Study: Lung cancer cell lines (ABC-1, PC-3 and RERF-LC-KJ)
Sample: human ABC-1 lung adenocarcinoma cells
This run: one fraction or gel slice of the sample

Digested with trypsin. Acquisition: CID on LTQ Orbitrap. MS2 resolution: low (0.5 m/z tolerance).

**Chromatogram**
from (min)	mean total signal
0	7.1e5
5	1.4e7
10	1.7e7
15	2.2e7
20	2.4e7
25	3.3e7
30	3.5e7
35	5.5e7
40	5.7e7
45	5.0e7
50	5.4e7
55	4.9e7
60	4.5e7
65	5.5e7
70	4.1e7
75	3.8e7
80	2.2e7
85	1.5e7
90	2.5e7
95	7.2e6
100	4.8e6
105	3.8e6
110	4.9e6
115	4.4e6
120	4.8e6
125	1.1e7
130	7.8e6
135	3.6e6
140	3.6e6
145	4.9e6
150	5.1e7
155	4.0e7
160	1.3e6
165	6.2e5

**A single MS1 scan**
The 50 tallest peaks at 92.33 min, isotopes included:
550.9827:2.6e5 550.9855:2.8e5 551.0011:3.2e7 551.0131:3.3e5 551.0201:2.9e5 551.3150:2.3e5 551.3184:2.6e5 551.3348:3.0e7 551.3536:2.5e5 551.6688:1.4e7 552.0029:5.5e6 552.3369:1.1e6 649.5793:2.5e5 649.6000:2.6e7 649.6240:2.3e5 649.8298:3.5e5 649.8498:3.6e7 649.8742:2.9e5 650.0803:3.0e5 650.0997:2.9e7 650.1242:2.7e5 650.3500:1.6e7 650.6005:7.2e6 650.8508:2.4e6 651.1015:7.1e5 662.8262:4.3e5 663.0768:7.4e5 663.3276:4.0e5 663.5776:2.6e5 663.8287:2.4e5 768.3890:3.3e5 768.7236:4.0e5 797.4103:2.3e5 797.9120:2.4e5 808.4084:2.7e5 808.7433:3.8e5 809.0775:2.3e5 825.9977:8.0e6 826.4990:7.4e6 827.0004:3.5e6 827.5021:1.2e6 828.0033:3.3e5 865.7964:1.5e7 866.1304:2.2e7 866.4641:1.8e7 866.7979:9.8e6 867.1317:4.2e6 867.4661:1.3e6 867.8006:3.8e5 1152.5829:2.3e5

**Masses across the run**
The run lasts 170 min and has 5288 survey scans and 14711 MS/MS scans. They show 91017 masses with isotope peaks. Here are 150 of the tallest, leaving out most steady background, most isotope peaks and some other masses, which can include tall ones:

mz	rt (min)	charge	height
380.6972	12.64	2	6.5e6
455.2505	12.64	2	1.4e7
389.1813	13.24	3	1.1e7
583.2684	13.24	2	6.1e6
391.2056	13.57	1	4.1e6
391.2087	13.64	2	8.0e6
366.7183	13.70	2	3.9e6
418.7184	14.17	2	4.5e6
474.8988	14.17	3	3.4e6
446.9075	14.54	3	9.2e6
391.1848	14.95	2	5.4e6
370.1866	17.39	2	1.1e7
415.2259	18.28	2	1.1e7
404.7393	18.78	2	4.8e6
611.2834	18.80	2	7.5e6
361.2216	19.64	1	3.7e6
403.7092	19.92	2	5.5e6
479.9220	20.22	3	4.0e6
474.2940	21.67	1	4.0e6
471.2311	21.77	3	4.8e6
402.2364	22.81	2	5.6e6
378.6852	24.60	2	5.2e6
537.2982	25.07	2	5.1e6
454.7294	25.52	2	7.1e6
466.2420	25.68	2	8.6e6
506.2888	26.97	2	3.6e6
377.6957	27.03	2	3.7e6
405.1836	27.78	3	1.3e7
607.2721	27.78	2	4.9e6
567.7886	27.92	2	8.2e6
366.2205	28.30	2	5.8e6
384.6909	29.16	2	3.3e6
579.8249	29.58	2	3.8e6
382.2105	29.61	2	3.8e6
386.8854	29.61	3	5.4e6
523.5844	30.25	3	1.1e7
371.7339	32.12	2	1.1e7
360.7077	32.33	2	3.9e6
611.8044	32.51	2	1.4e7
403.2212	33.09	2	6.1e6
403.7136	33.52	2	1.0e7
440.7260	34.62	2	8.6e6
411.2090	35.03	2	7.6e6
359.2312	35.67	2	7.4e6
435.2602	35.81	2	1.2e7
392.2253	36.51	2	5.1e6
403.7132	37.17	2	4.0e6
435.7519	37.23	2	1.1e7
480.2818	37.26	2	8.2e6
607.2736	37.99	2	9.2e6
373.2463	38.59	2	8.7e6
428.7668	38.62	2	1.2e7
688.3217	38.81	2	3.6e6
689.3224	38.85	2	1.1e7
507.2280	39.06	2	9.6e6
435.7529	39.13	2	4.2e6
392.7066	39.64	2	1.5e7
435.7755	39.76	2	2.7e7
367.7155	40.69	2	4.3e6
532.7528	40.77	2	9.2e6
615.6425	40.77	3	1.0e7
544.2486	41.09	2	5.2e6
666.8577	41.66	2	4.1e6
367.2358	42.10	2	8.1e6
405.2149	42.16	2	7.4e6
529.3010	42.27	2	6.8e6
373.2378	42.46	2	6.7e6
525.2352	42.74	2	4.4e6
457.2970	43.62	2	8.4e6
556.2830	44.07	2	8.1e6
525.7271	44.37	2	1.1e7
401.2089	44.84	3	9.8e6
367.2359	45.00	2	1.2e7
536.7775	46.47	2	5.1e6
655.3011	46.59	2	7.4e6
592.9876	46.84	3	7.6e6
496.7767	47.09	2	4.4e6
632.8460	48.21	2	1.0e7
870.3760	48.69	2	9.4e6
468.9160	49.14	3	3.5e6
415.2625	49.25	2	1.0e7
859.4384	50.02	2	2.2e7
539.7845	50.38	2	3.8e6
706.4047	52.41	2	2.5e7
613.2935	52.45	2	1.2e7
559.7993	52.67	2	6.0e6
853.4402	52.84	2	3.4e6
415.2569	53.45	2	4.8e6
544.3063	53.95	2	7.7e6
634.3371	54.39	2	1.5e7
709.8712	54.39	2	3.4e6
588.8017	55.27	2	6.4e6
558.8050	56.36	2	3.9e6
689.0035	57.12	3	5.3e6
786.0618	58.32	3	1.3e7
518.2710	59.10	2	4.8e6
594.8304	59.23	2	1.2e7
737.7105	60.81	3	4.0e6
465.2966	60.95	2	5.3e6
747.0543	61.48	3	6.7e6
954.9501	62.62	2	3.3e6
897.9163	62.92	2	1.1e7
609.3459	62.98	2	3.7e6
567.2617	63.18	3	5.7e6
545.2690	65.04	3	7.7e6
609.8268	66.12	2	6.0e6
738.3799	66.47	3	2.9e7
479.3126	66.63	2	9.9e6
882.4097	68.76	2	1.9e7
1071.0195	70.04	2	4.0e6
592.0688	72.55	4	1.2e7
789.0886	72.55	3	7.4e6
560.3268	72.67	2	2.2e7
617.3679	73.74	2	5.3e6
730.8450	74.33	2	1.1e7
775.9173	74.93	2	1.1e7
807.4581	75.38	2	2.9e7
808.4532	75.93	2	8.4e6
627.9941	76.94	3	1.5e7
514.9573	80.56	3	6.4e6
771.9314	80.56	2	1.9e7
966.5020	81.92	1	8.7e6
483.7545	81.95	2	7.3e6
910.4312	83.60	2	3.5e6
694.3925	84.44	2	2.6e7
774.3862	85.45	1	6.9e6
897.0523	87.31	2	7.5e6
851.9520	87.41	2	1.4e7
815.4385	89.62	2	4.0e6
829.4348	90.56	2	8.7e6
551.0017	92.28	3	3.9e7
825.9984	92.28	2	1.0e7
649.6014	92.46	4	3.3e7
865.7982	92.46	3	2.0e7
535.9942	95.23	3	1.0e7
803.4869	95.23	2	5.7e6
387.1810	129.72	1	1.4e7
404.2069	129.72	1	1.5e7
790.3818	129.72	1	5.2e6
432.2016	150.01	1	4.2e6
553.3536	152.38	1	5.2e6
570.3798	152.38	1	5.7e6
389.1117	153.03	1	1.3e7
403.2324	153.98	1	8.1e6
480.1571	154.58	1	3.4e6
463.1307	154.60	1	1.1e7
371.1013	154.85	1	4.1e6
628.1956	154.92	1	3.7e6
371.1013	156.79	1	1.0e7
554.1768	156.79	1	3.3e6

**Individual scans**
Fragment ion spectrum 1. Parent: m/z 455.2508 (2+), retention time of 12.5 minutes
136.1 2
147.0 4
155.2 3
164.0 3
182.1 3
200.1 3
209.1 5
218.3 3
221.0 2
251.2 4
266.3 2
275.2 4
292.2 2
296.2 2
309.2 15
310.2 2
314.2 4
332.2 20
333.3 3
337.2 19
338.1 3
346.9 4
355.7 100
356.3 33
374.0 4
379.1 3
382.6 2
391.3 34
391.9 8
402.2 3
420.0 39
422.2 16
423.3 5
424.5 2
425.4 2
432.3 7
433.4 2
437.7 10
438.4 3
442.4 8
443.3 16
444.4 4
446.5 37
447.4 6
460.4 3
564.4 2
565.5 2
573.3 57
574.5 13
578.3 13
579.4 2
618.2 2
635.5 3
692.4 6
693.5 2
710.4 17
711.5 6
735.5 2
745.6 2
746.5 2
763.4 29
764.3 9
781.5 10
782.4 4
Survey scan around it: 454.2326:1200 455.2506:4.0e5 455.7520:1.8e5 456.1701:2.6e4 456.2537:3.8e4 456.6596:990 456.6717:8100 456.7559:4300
Fragment matches:
ion	m/z
y1	147.0
b3-H2O	182.1
y2	218.3
y3	275.2
a4	309.2
y4-H2O	314.2
y4	332.2
b4	337.2
y7++	355.7
y8++	391.3
y9++	420.0
a5	422.2
b5-H2O	432.3
b5-H2O M+1	433.4
y5-NH3	443.3
y5-NH3 M+1	444.4
precursor-H2O++	446.5
y5	460.4
y6	573.3
y6 M+1	574.5
b6	578.3
b6 M+1	579.4
b7	635.5
b8	692.4
b8 M+1	693.5
y7	710.4
y7 M+1	711.5
b9	763.4
b9 M+1	764.3
y8	781.5
y8 M+1	782.4
Interpretation: AGAHLQGGAK (99%)
Protein: Glyceraldehyde-3-phosphate dehydrogenase (GAPDH, P04406)

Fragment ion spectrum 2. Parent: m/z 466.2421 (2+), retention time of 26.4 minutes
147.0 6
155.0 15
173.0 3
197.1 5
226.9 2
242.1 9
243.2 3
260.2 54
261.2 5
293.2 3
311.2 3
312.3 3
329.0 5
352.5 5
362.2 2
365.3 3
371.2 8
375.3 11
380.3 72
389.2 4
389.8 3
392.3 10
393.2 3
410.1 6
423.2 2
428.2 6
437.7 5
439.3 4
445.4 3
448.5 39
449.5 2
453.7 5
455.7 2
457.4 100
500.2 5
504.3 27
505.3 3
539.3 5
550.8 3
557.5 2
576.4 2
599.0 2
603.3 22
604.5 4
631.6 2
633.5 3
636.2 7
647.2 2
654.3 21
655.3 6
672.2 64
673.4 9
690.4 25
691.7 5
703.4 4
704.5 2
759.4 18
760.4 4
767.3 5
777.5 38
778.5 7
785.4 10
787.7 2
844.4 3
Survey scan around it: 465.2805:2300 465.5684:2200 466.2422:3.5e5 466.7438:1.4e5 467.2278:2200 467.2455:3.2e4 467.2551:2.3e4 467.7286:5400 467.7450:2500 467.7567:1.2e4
Fragment matches:
ion	m/z
y1	147.0
b2	155.0
b3	242.1
y2	260.2
b4-H2O	311.2
b4	329.0
y3	375.3
y7-H2O++	380.3
y7++	389.2
b5	428.2
y8++	437.7
precursor-H2O++	457.4
y4	504.3
y4 M+1	505.3
b6-H2O	539.3
y5	603.3
y5 M+1	604.5
b7-H2O	654.3
b7-H2O M+1	655.3
b7	672.2
y6	690.4
y7-H2O	759.4
b8-H2O	767.3
y7	777.5
y7 M+1	778.5
b8	785.4
Interpretation: GPSSVEDIK (99%)
Protein: Nucleophosmin (NPM1, P06748)

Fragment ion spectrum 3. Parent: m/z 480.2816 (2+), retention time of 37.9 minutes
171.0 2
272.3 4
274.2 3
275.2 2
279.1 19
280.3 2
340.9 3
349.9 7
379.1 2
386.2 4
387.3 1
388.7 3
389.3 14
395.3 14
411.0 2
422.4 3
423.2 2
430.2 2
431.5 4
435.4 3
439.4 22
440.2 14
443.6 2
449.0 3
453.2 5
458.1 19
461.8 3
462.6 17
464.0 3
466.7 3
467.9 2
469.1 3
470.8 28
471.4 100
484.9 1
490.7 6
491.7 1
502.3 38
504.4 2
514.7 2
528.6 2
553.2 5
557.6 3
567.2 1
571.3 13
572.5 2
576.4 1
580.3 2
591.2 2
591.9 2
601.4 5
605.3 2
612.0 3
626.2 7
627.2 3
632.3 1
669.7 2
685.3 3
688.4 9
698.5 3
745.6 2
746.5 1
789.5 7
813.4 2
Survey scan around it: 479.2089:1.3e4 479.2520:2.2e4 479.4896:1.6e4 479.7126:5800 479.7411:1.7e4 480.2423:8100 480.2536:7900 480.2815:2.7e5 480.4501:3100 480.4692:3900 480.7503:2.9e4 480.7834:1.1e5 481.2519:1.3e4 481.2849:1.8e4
Fragment matches:
ion	m/z
b2	171.0
b3	272.3
y3	389.3
y7++	395.3
b5	458.1
precursor-H2O++	471.4
y4	502.3
b6	571.3
b6 M+1	572.5
y5	601.4
b7	685.3
y6	688.4
y7	789.5
b8	813.4
Interpretation: GLTSVINQK (99%)
Protein: L-lactate dehydrogenase B chain (LDHB, P07195)

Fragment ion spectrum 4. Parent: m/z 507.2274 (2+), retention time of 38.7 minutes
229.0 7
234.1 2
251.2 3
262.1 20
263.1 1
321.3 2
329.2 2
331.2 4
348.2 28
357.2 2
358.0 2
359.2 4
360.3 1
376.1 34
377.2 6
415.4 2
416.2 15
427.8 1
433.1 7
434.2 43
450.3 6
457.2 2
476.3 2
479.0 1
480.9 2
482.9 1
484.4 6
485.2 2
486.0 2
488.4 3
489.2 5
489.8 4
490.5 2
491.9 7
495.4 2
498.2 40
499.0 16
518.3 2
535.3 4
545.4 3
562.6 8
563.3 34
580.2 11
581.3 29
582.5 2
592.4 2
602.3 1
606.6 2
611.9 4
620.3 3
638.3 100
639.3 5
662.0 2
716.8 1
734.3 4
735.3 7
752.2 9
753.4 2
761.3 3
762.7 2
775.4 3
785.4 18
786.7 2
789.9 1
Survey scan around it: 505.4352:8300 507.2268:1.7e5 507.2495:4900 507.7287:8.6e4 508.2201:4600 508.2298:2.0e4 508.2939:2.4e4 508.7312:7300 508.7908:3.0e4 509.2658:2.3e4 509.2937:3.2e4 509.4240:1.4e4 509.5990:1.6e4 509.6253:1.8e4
Fragment matches:
ion	m/z
b3	229.0
y2	262.1
a4	348.2
b4	376.1
y4-H2O or b5-NH3	416.2
b5	433.1
y4	434.2
precursor-H2O++	498.2
b6-NH3 or y5-H2O	563.3
b6	580.2
y5	581.3
y5 M+1	582.5
y6	638.3
y6 M+1	639.3
b8-H2O	734.3
b8-NH3	735.3
b8	752.2
b8 M+1	753.4
y7	785.4
Interpretation: GGNFGFGDSR (99%)
Protein: Heterogeneous nuclear ribonucleoproteins A2/B1 (HNRNPA2B1, P22626)

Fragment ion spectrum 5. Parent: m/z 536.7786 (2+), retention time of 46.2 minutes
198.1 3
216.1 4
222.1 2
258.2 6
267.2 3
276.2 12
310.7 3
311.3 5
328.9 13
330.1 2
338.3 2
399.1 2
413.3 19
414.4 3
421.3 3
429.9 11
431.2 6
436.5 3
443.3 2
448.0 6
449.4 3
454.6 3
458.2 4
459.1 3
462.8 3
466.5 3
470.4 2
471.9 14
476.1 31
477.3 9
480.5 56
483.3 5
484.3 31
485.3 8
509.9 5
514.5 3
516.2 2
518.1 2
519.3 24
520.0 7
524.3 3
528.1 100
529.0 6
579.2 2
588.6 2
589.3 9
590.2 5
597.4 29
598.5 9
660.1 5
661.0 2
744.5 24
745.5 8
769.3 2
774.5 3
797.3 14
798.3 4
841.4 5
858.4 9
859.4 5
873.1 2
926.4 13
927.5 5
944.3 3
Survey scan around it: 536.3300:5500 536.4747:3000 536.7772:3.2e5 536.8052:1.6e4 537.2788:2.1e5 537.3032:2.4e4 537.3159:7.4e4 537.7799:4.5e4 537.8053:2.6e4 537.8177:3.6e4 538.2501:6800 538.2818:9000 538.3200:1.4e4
Fragment matches:
ion	m/z
y2-H2O	258.2
y2	276.2
b3	328.9
y3	413.3
y3 M+1	414.4
y7++	429.9
b4-H2O	458.2
b4	476.1
b4 M+1	477.3
y8++	480.5
y4	484.3
y4 M+1	485.3
precursor-H2O++	528.1
b5	589.3
y5	597.4
y5 M+1	598.5
y6	744.5
y6 M+1	745.5
b7	797.3
b7 M+1	798.3
y7-NH3	841.4
y7	858.4
y7 M+1	859.4
b8	926.4
b8 M+1	927.5
Interpretation: [+42.0106]-ATNFLAHEK (99%)
Protein: Elongation factor 1-delta (EEF1D, P29692)

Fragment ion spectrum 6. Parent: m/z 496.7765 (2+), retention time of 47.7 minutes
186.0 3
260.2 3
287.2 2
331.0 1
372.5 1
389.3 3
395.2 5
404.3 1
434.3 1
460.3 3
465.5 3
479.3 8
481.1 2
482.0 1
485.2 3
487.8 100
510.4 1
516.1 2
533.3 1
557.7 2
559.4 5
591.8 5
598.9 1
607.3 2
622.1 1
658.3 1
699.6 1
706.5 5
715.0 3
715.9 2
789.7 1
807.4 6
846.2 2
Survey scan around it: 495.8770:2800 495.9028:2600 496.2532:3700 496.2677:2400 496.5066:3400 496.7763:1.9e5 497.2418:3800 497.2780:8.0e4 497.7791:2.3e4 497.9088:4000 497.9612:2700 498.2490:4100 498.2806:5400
Fragment matches:
ion	m/z
b2	186.0
y2	260.2
b3	287.2
y3	389.3
y7-H2O++	395.2
y4	460.3
precursor-H2O++	487.8
b5	533.3
y5	559.4
y6	706.5
y7	807.4
Interpretation: ANTFVAELK (99%)
Protein: Malate dehydrogenase, mitochondrial (MDH2, P40926)

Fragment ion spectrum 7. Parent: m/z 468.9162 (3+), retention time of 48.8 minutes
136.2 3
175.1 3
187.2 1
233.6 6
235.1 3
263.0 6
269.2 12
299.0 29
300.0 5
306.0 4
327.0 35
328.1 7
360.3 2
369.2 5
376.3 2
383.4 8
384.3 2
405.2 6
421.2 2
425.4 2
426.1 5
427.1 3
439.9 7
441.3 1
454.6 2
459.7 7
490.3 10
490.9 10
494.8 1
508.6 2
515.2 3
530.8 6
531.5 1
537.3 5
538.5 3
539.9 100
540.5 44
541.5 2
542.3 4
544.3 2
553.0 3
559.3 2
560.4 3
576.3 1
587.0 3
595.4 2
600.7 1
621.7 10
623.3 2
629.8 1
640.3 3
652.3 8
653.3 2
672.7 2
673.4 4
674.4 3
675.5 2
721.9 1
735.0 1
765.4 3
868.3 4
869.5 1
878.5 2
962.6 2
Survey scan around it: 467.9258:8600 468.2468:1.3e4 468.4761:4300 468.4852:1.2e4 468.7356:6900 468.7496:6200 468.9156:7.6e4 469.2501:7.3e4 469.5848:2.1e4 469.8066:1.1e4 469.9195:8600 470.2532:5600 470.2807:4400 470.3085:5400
Fragment matches:
ion	m/z
y1	175.1
y4++	233.6
y5++	269.2
a2	299.0
b2 or y6++	327.0
y3	369.2
y7++	383.4
b3	426.1
y8++	439.9
y9++	490.3
y5	537.3
y10++	539.9
y11++	621.7
b5	640.3
y6	652.3
y6 M+1	653.3
y7	765.4
b7	868.3
b7 M+1	869.5
Interpretation: YYVTIIDAPGHR (99%)
Protein: Elongation factor 1-alpha 1 (EEF1A1, P68104) (or a close relative)

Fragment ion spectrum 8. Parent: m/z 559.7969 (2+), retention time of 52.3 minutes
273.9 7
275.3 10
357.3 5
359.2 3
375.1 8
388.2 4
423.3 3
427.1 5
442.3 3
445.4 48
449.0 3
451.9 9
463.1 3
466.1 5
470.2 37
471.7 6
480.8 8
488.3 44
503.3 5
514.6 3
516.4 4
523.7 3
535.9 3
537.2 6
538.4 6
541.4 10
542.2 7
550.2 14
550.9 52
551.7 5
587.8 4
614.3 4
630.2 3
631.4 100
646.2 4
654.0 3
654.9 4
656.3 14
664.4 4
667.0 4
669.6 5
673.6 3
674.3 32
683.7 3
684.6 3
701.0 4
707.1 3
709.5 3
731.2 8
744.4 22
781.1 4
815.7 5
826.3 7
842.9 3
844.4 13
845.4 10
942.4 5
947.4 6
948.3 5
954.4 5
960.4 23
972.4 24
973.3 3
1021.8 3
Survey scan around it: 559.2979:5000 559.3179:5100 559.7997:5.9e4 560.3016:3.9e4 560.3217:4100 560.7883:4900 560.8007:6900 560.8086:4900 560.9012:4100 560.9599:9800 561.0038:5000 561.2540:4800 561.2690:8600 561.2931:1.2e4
Fragment matches:
ion	m/z
b3	273.9
y2	275.3
b4-H2O	357.3
b4	375.1
y3	388.2
y4	445.4
b5-H2O	470.2
y8++	480.8
b5	488.3
precursor-H2O++	550.9
y5-NH3	614.3
y5	631.4
b6-H2O	656.3
b6	674.3
b7	731.2
y6	744.4
b8-H2O	826.3
b8	844.4
y8-H2O	942.4
b9-H2O	954.4
y8	960.4
b9	972.4
b9 M+1	973.3
Interpretation: SADTLWGIQK (99%)
Protein: L-lactate dehydrogenase A chain (LDHA, P00338)

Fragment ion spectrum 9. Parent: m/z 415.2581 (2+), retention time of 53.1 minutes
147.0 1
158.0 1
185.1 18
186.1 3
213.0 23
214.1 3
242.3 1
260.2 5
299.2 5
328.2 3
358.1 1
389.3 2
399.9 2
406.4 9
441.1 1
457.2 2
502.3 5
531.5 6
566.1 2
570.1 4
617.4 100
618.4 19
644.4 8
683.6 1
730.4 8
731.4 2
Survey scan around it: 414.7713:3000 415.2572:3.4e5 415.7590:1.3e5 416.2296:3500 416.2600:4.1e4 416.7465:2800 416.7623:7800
Fragment matches:
ion	m/z
a2	185.1
b2	213.0
y2	260.2
b3	328.2
y3	389.3
precursor-H2O++	406.4
y4	502.3
y5	617.4
y5 M+1	618.4
y6	730.4
y6 M+1	731.4
Interpretation: VLDLELK (99%)
Protein: Annexin A1 (ANXA1, P04083)

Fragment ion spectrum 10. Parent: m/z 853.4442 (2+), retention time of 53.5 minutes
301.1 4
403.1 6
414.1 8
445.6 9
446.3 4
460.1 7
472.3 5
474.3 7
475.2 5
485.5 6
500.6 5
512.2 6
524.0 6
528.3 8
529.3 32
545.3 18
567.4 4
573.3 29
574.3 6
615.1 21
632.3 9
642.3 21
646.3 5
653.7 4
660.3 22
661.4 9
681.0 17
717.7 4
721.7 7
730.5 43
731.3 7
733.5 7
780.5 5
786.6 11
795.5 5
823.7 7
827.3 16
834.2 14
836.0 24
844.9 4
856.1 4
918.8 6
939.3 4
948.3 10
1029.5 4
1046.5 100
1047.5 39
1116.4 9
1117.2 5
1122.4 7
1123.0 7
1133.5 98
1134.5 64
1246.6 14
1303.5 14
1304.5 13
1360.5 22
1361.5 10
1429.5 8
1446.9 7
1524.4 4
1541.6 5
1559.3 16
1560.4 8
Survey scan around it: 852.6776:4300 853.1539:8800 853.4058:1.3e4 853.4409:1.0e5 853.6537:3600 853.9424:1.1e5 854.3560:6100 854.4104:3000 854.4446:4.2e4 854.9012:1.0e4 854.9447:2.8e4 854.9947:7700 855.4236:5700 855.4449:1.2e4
Fragment matches:
ion	m/z
b4	403.1
b5	460.1
y9++	524.0
a6	545.3
y10++	567.4
b6	573.3
b6 M+1	574.3
a7	632.3
b7-H2O	642.3
y5	646.3
b7	660.3
b7 M+1	661.4
y13++	681.0
y14++	730.5
y6	733.5
y7	834.2
y9-NH3	1029.5
y9	1046.5
y9 M+1	1047.5
y10-NH3	1116.4
y10	1133.5
y10 M+1	1134.5
y11	1246.6
y12	1303.5
y12 M+1	1304.5
y13	1360.5
y13 M+1	1361.5
b14-NH3	1429.5
b15-H2O	1541.6
Interpretation: VFVGGLSPDTSEEQIK (99%)
Protein: Heterogeneous nuclear ribonucleoprotein D-like (HNRNPDL, O14979)

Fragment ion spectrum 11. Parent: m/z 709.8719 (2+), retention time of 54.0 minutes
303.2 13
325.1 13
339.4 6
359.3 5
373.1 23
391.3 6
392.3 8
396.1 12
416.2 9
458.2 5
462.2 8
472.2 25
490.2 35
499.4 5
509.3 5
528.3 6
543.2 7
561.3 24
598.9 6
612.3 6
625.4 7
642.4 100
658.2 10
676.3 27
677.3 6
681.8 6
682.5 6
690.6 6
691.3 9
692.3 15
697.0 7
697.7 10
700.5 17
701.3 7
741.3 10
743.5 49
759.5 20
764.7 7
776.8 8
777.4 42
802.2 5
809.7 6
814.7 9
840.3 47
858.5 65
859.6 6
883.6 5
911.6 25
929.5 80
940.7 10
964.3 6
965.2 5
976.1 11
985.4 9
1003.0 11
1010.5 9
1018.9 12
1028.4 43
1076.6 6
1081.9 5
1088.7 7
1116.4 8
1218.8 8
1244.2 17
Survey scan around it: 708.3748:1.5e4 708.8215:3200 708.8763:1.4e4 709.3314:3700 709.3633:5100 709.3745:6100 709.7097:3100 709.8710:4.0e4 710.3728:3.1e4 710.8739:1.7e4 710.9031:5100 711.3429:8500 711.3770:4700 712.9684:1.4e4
Fragment matches:
ion	m/z
y2	303.2
b4-H2O	373.1
b4	391.3
y3	416.2
a5	462.2
b5-H2O	472.2
b5	490.2
y4-NH3	528.3
b6-H2O	543.2
b6	561.3
y5-NH3	625.4
y5	642.4
b7-H2O	658.2
b7	676.3
b7 M+1	677.3
y6	743.5
b8	777.4
y7	858.5
y7 M+1	859.6
y8	929.5
b10-H2O	985.4
y9-H2O	1010.5
y9	1028.4
b11	1116.4
Interpretation: GFSVVADTPELQR (99%)
Protein: LIM and SH3 domain protein 1 (LASP1, Q14847)

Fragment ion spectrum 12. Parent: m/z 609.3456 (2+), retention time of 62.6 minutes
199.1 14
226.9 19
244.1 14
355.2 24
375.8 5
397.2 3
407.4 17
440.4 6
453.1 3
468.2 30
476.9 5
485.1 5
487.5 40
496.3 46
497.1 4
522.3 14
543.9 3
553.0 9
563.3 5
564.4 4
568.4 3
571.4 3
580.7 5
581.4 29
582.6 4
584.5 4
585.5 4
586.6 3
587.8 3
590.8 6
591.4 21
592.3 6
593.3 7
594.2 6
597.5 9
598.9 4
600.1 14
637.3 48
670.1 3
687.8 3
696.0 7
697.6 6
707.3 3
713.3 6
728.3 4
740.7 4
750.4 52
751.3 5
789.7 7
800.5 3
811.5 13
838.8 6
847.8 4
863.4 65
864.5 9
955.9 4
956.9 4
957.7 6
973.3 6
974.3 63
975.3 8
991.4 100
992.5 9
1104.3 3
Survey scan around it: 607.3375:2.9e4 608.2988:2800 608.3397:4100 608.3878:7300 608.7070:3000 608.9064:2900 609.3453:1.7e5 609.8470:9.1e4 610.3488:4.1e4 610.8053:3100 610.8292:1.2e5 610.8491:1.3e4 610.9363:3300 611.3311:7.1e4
Fragment matches:
ion	m/z
a2	199.1
b2 or y2-NH3	226.9
y2	244.1
b3	355.2
y6++	375.8
y3	407.4
a4	440.4
b4	468.2
y8-H2O++	487.5
y8++	496.3
y4	522.3
y9++	553.0
b5-H2O	563.3
b5	581.4
b5 M+1	582.6
precursor-H2O++	600.1
y5	637.3
y6	750.4
y6 M+1	751.3
b7	811.5
y7	863.4
y7 M+1	864.5
b8	974.3
b8 M+1	975.3
y8	991.4
y8 M+1	992.5
Interpretation: IIQLLDDYPK (99%)
Protein: Large ribosomal subunit protein uL10 (RPLP0, P05388) (or a close relative)

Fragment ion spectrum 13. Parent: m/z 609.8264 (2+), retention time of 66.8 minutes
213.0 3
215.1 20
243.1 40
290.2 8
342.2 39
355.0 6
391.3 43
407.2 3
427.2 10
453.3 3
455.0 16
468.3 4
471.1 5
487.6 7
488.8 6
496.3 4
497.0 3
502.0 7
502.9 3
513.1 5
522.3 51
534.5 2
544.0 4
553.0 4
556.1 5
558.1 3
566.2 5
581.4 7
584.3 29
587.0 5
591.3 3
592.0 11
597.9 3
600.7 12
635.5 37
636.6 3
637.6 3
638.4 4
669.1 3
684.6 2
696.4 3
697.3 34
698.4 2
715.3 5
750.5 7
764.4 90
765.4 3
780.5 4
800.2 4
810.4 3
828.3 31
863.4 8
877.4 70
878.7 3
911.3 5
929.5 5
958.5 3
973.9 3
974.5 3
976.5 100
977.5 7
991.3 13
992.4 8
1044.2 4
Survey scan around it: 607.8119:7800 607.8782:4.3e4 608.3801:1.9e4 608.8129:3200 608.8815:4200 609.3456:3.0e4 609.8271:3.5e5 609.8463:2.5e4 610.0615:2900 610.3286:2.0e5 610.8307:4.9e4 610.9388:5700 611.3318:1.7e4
Fragment matches:
ion	m/z
a2	215.1
b2	243.1
y2	290.2
b3	342.2
y3	391.3
a4	427.2
b4	455.0
y4	522.3
b5	584.3
precursor-H2O++	600.7
y5	635.5
y5 M+1	636.6
b6	697.3
b6 M+1	698.4
y6	764.4
y6 M+1	765.4
b7-H2O	810.4
b7	828.3
y7	877.4
b8	929.5
y8-H2O	958.5
y8	976.5
y8 M+1	977.5
Interpretation: IEVIEIMTDR (99%)
Protein: Heterogeneous nuclear ribonucleoprotein A1 (HNRNPA1, P09651) (or a close relative)

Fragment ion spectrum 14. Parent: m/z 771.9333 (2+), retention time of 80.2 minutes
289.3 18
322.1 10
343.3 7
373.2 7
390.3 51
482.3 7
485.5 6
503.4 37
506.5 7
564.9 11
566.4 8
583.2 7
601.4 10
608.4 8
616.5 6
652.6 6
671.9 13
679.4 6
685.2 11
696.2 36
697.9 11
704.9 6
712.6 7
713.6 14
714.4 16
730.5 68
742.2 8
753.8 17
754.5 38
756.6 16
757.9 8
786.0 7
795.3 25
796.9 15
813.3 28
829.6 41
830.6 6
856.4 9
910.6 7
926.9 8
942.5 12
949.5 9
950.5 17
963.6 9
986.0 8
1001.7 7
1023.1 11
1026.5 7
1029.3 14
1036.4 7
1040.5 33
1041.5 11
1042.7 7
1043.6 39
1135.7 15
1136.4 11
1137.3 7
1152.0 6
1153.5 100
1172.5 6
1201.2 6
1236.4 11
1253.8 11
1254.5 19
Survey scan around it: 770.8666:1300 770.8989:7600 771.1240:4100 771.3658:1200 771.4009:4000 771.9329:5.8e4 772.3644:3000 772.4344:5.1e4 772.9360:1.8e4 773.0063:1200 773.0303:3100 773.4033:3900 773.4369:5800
Fragment matches:
ion	m/z
y2	289.3
y3	390.3
b5-H2O	482.3
y4	503.4
b6-H2O	583.2
b6	601.4
y5	616.5
y6-H2O	712.6
b7	714.4
y6	730.5
b8	813.3
y7	829.6
y7 M+1	830.6
b9-NH3	910.6
y8	942.5
b10	1040.5
b10 M+1	1041.5
y9	1043.6
b11-H2O	1135.7
b11	1153.5
y11-H2O	1253.8
b12	1254.5
Interpretation: GVDEVTIVNILTNR (99%)
Protein: Annexin A2 (ANXA2, P07355)

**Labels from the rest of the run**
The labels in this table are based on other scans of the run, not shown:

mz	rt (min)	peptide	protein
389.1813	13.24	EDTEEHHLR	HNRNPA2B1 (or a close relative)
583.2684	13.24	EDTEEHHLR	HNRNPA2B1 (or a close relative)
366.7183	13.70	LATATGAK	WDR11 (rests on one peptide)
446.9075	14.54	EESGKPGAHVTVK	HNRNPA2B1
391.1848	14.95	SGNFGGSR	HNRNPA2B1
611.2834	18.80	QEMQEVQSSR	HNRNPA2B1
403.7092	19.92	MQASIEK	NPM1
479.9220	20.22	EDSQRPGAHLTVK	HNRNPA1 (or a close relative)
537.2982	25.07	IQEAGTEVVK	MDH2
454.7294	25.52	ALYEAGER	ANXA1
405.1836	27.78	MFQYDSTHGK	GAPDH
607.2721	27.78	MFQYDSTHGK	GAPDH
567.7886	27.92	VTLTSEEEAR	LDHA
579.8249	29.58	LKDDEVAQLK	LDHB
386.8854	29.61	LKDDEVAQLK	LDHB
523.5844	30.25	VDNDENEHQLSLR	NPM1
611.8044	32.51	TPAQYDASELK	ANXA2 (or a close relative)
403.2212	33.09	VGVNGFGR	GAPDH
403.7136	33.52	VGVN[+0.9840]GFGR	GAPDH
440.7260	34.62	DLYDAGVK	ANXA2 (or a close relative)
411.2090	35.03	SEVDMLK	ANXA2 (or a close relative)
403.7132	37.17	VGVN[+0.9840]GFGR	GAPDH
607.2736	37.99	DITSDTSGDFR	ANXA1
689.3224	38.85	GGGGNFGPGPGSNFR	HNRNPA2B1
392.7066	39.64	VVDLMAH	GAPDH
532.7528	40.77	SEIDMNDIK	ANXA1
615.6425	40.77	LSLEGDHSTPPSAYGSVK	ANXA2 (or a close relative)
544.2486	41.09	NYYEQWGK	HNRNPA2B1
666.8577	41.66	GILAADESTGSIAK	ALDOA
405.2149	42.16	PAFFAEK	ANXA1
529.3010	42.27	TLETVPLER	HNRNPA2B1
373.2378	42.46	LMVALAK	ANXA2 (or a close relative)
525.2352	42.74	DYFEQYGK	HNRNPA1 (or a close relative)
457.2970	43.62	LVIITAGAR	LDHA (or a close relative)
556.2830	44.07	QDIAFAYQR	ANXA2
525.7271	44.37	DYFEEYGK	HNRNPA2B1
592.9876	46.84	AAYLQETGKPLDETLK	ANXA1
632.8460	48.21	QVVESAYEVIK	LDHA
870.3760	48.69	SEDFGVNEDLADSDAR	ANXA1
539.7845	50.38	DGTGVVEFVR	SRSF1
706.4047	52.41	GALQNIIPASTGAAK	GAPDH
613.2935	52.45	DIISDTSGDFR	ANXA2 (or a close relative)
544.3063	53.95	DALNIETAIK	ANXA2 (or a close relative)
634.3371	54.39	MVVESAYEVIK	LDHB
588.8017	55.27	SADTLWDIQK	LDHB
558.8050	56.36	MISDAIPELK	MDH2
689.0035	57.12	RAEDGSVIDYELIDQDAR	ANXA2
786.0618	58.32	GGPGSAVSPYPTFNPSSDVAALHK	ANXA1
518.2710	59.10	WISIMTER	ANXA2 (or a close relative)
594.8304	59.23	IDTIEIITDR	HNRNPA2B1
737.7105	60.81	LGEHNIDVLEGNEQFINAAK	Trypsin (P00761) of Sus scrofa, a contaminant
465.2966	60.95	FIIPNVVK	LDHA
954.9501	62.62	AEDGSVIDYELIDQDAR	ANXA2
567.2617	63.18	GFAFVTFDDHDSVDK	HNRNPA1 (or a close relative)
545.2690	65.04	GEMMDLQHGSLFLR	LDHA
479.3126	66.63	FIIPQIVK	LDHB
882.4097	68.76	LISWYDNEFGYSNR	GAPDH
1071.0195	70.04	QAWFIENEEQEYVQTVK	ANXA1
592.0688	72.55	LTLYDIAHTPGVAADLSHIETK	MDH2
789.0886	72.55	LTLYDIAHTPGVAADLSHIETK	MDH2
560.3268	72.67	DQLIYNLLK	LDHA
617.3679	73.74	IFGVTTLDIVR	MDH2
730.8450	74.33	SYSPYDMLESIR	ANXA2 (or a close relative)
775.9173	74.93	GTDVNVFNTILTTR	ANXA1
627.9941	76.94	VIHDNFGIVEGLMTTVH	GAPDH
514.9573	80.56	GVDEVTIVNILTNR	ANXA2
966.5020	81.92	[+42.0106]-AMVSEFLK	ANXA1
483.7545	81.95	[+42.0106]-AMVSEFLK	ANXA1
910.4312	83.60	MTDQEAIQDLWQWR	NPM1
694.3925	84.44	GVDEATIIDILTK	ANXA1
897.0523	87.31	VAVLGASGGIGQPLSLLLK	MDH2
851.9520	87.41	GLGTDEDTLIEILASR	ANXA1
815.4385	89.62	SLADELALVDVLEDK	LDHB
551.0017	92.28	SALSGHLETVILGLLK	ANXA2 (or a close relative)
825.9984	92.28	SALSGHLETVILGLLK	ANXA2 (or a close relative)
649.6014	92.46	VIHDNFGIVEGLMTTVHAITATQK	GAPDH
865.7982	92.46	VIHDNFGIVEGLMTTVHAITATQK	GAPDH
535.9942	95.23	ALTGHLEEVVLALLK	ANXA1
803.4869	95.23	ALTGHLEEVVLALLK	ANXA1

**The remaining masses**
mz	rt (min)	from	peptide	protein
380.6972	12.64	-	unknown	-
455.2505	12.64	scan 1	AGAHLQGGAK	GAPDH
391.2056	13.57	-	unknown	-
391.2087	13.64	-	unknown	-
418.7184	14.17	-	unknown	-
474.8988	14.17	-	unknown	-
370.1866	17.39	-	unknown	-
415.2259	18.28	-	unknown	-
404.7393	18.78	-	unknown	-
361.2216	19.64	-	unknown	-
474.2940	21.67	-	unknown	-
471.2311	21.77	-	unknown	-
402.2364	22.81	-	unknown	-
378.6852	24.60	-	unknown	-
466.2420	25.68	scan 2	GPSSVEDIK	NPM1
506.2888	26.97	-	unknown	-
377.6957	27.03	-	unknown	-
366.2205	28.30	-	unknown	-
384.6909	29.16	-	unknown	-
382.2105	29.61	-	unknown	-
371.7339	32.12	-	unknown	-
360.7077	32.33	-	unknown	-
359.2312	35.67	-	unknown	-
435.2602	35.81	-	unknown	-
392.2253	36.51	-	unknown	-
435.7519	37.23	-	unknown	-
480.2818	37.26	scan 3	GLTSVINQK	LDHB
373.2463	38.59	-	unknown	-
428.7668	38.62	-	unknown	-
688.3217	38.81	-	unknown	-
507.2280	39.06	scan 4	GGNFGFGDSR	HNRNPA2B1
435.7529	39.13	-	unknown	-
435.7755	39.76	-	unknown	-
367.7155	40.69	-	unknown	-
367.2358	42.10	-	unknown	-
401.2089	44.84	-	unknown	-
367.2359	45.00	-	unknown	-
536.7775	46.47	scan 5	[+42.0106]-ATNFLAHEK	EEF1D
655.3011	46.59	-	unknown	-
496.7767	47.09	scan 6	ANTFVAELK	MDH2
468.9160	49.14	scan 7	YYVTIIDAPGHR	EEF1A1 (or a close relative)
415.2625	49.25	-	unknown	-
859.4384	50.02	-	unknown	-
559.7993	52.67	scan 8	SADTLWGIQK	LDHA
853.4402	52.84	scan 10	VFVGGLSPDTSEEQIK	HNRNPDL
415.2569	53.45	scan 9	VLDLELK	ANXA1
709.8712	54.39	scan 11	GFSVVADTPELQR	LASP1
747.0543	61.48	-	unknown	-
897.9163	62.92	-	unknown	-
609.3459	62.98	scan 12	IIQLLDDYPK	RPLP0 (or a close relative)
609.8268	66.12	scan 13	IEVIEIMTDR	HNRNPA1 (or a close relative)
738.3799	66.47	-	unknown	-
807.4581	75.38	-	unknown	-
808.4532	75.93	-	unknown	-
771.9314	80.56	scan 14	GVDEVTIVNILTNR	ANXA2
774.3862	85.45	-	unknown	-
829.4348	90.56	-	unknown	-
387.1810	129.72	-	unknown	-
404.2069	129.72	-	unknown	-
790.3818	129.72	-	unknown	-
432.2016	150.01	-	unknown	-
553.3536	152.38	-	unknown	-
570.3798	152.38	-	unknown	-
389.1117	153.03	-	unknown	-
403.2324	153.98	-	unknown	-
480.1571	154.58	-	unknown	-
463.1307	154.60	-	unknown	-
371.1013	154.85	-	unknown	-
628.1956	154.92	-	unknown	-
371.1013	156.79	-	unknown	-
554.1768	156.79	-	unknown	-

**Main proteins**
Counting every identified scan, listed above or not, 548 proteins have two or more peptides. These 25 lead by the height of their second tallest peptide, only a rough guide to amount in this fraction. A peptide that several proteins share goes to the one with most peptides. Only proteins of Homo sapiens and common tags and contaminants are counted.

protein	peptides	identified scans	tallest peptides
Glyceraldehyde-3-phosphate dehydrogenase (GAPDH, P04406)	44	345	2.5e7 2.0e7 1.9e7
Annexin A2 (ANXA2, P07355)	22	208	3.9e7 1.9e7 1.4e7
Annexin A1 (ANXA1, P04083)	25	241	2.6e7 1.5e7 1.4e7
Heterogeneous nuclear ribonucleoproteins A2/B1 (HNRNPA2B1, P22626)	34	209	1.6e7 1.5e7 1.2e7
L-lactate dehydrogenase A chain (LDHA, P00338)	24	98	2.2e7 1.0e7 8.4e6
L-lactate dehydrogenase B chain (LDHB, P07195)	17	86	1.5e7 9.9e6 9.7e6
Nucleophosmin (NPM1, P06748)	15	69	1.1e7 8.6e6 7.0e6
Malate dehydrogenase, mitochondrial (MDH2, P40926)	17	67	7.5e6 7.4e6 5.3e6
Heterogeneous nuclear ribonucleoprotein A1 (HNRNPA1, P09651) (or a close relative)	23	66	6.0e6 5.7e6 4.4e6
Elongation factor 1-alpha 1 (EEF1A1, P68104) (or a close relative)	15	46	4.7e6 4.4e6 3.5e6
Trypsin (P00761, Sus scrofa), a common contaminant	9	37	1.4e7 4.0e6 1.8e6
Elongation factor 1-delta (EEF1D, P29692)	15	34	5.1e6 3.4e6 2.9e6
PDZ and LIM domain protein 1 (PDLIM1, O00151)	17	29	3.8e6 3.3e6 3.1e6
Fructose-bisphosphate aldolase A (ALDOA, P04075)	17	39	4.1e6 3.2e6 2.9e6
Leucine-rich repeat-containing protein 59 (LRRC59, Q96AG4)	10	17	3.9e6 3.1e6 3.1e6
Serine/arginine-rich splicing factor 1 (SRSF1, Q07955)	16	47	3.8e6 3.0e6 2.1e6
Large ribosomal subunit protein uL10 (RPLP0, P05388)	11	23	3.7e6 3.0e6 2.6e6
LIM and SH3 domain protein 1 (LASP1, Q14847)	14	35	3.4e6 2.9e6 2.9e6
Charged multivesicular body protein 4b (CHMP4B, Q9H444)	17	31	2.8e6 2.4e6 2.1e6
14-3-3 protein epsilon (YWHAE, P62258)	15	30	3.3e6 2.3e6 1.0e6
Histone H1.4 (H1-4, P10412)	11	17	2.7e6 2.1e6 1.5e6
Nascent polypeptide-associated complex subunit alpha (NACA, Q13765)	7	17	2.4e6 2.0e6 1.4e6
Alpha-enolase (ENO1, P06733)	18	31	2.1e6 1.9e6 1.8e6
Heterogeneous nuclear ribonucleoprotein D-like (HNRNPDL, O14979)	9	20	3.4e6 1.9e6 1.6e6
Heterogeneous nuclear ribonucleoprotein A3 (HNRNPA3, P51991)	13	17	2.0e6 1.8e6 1.8e6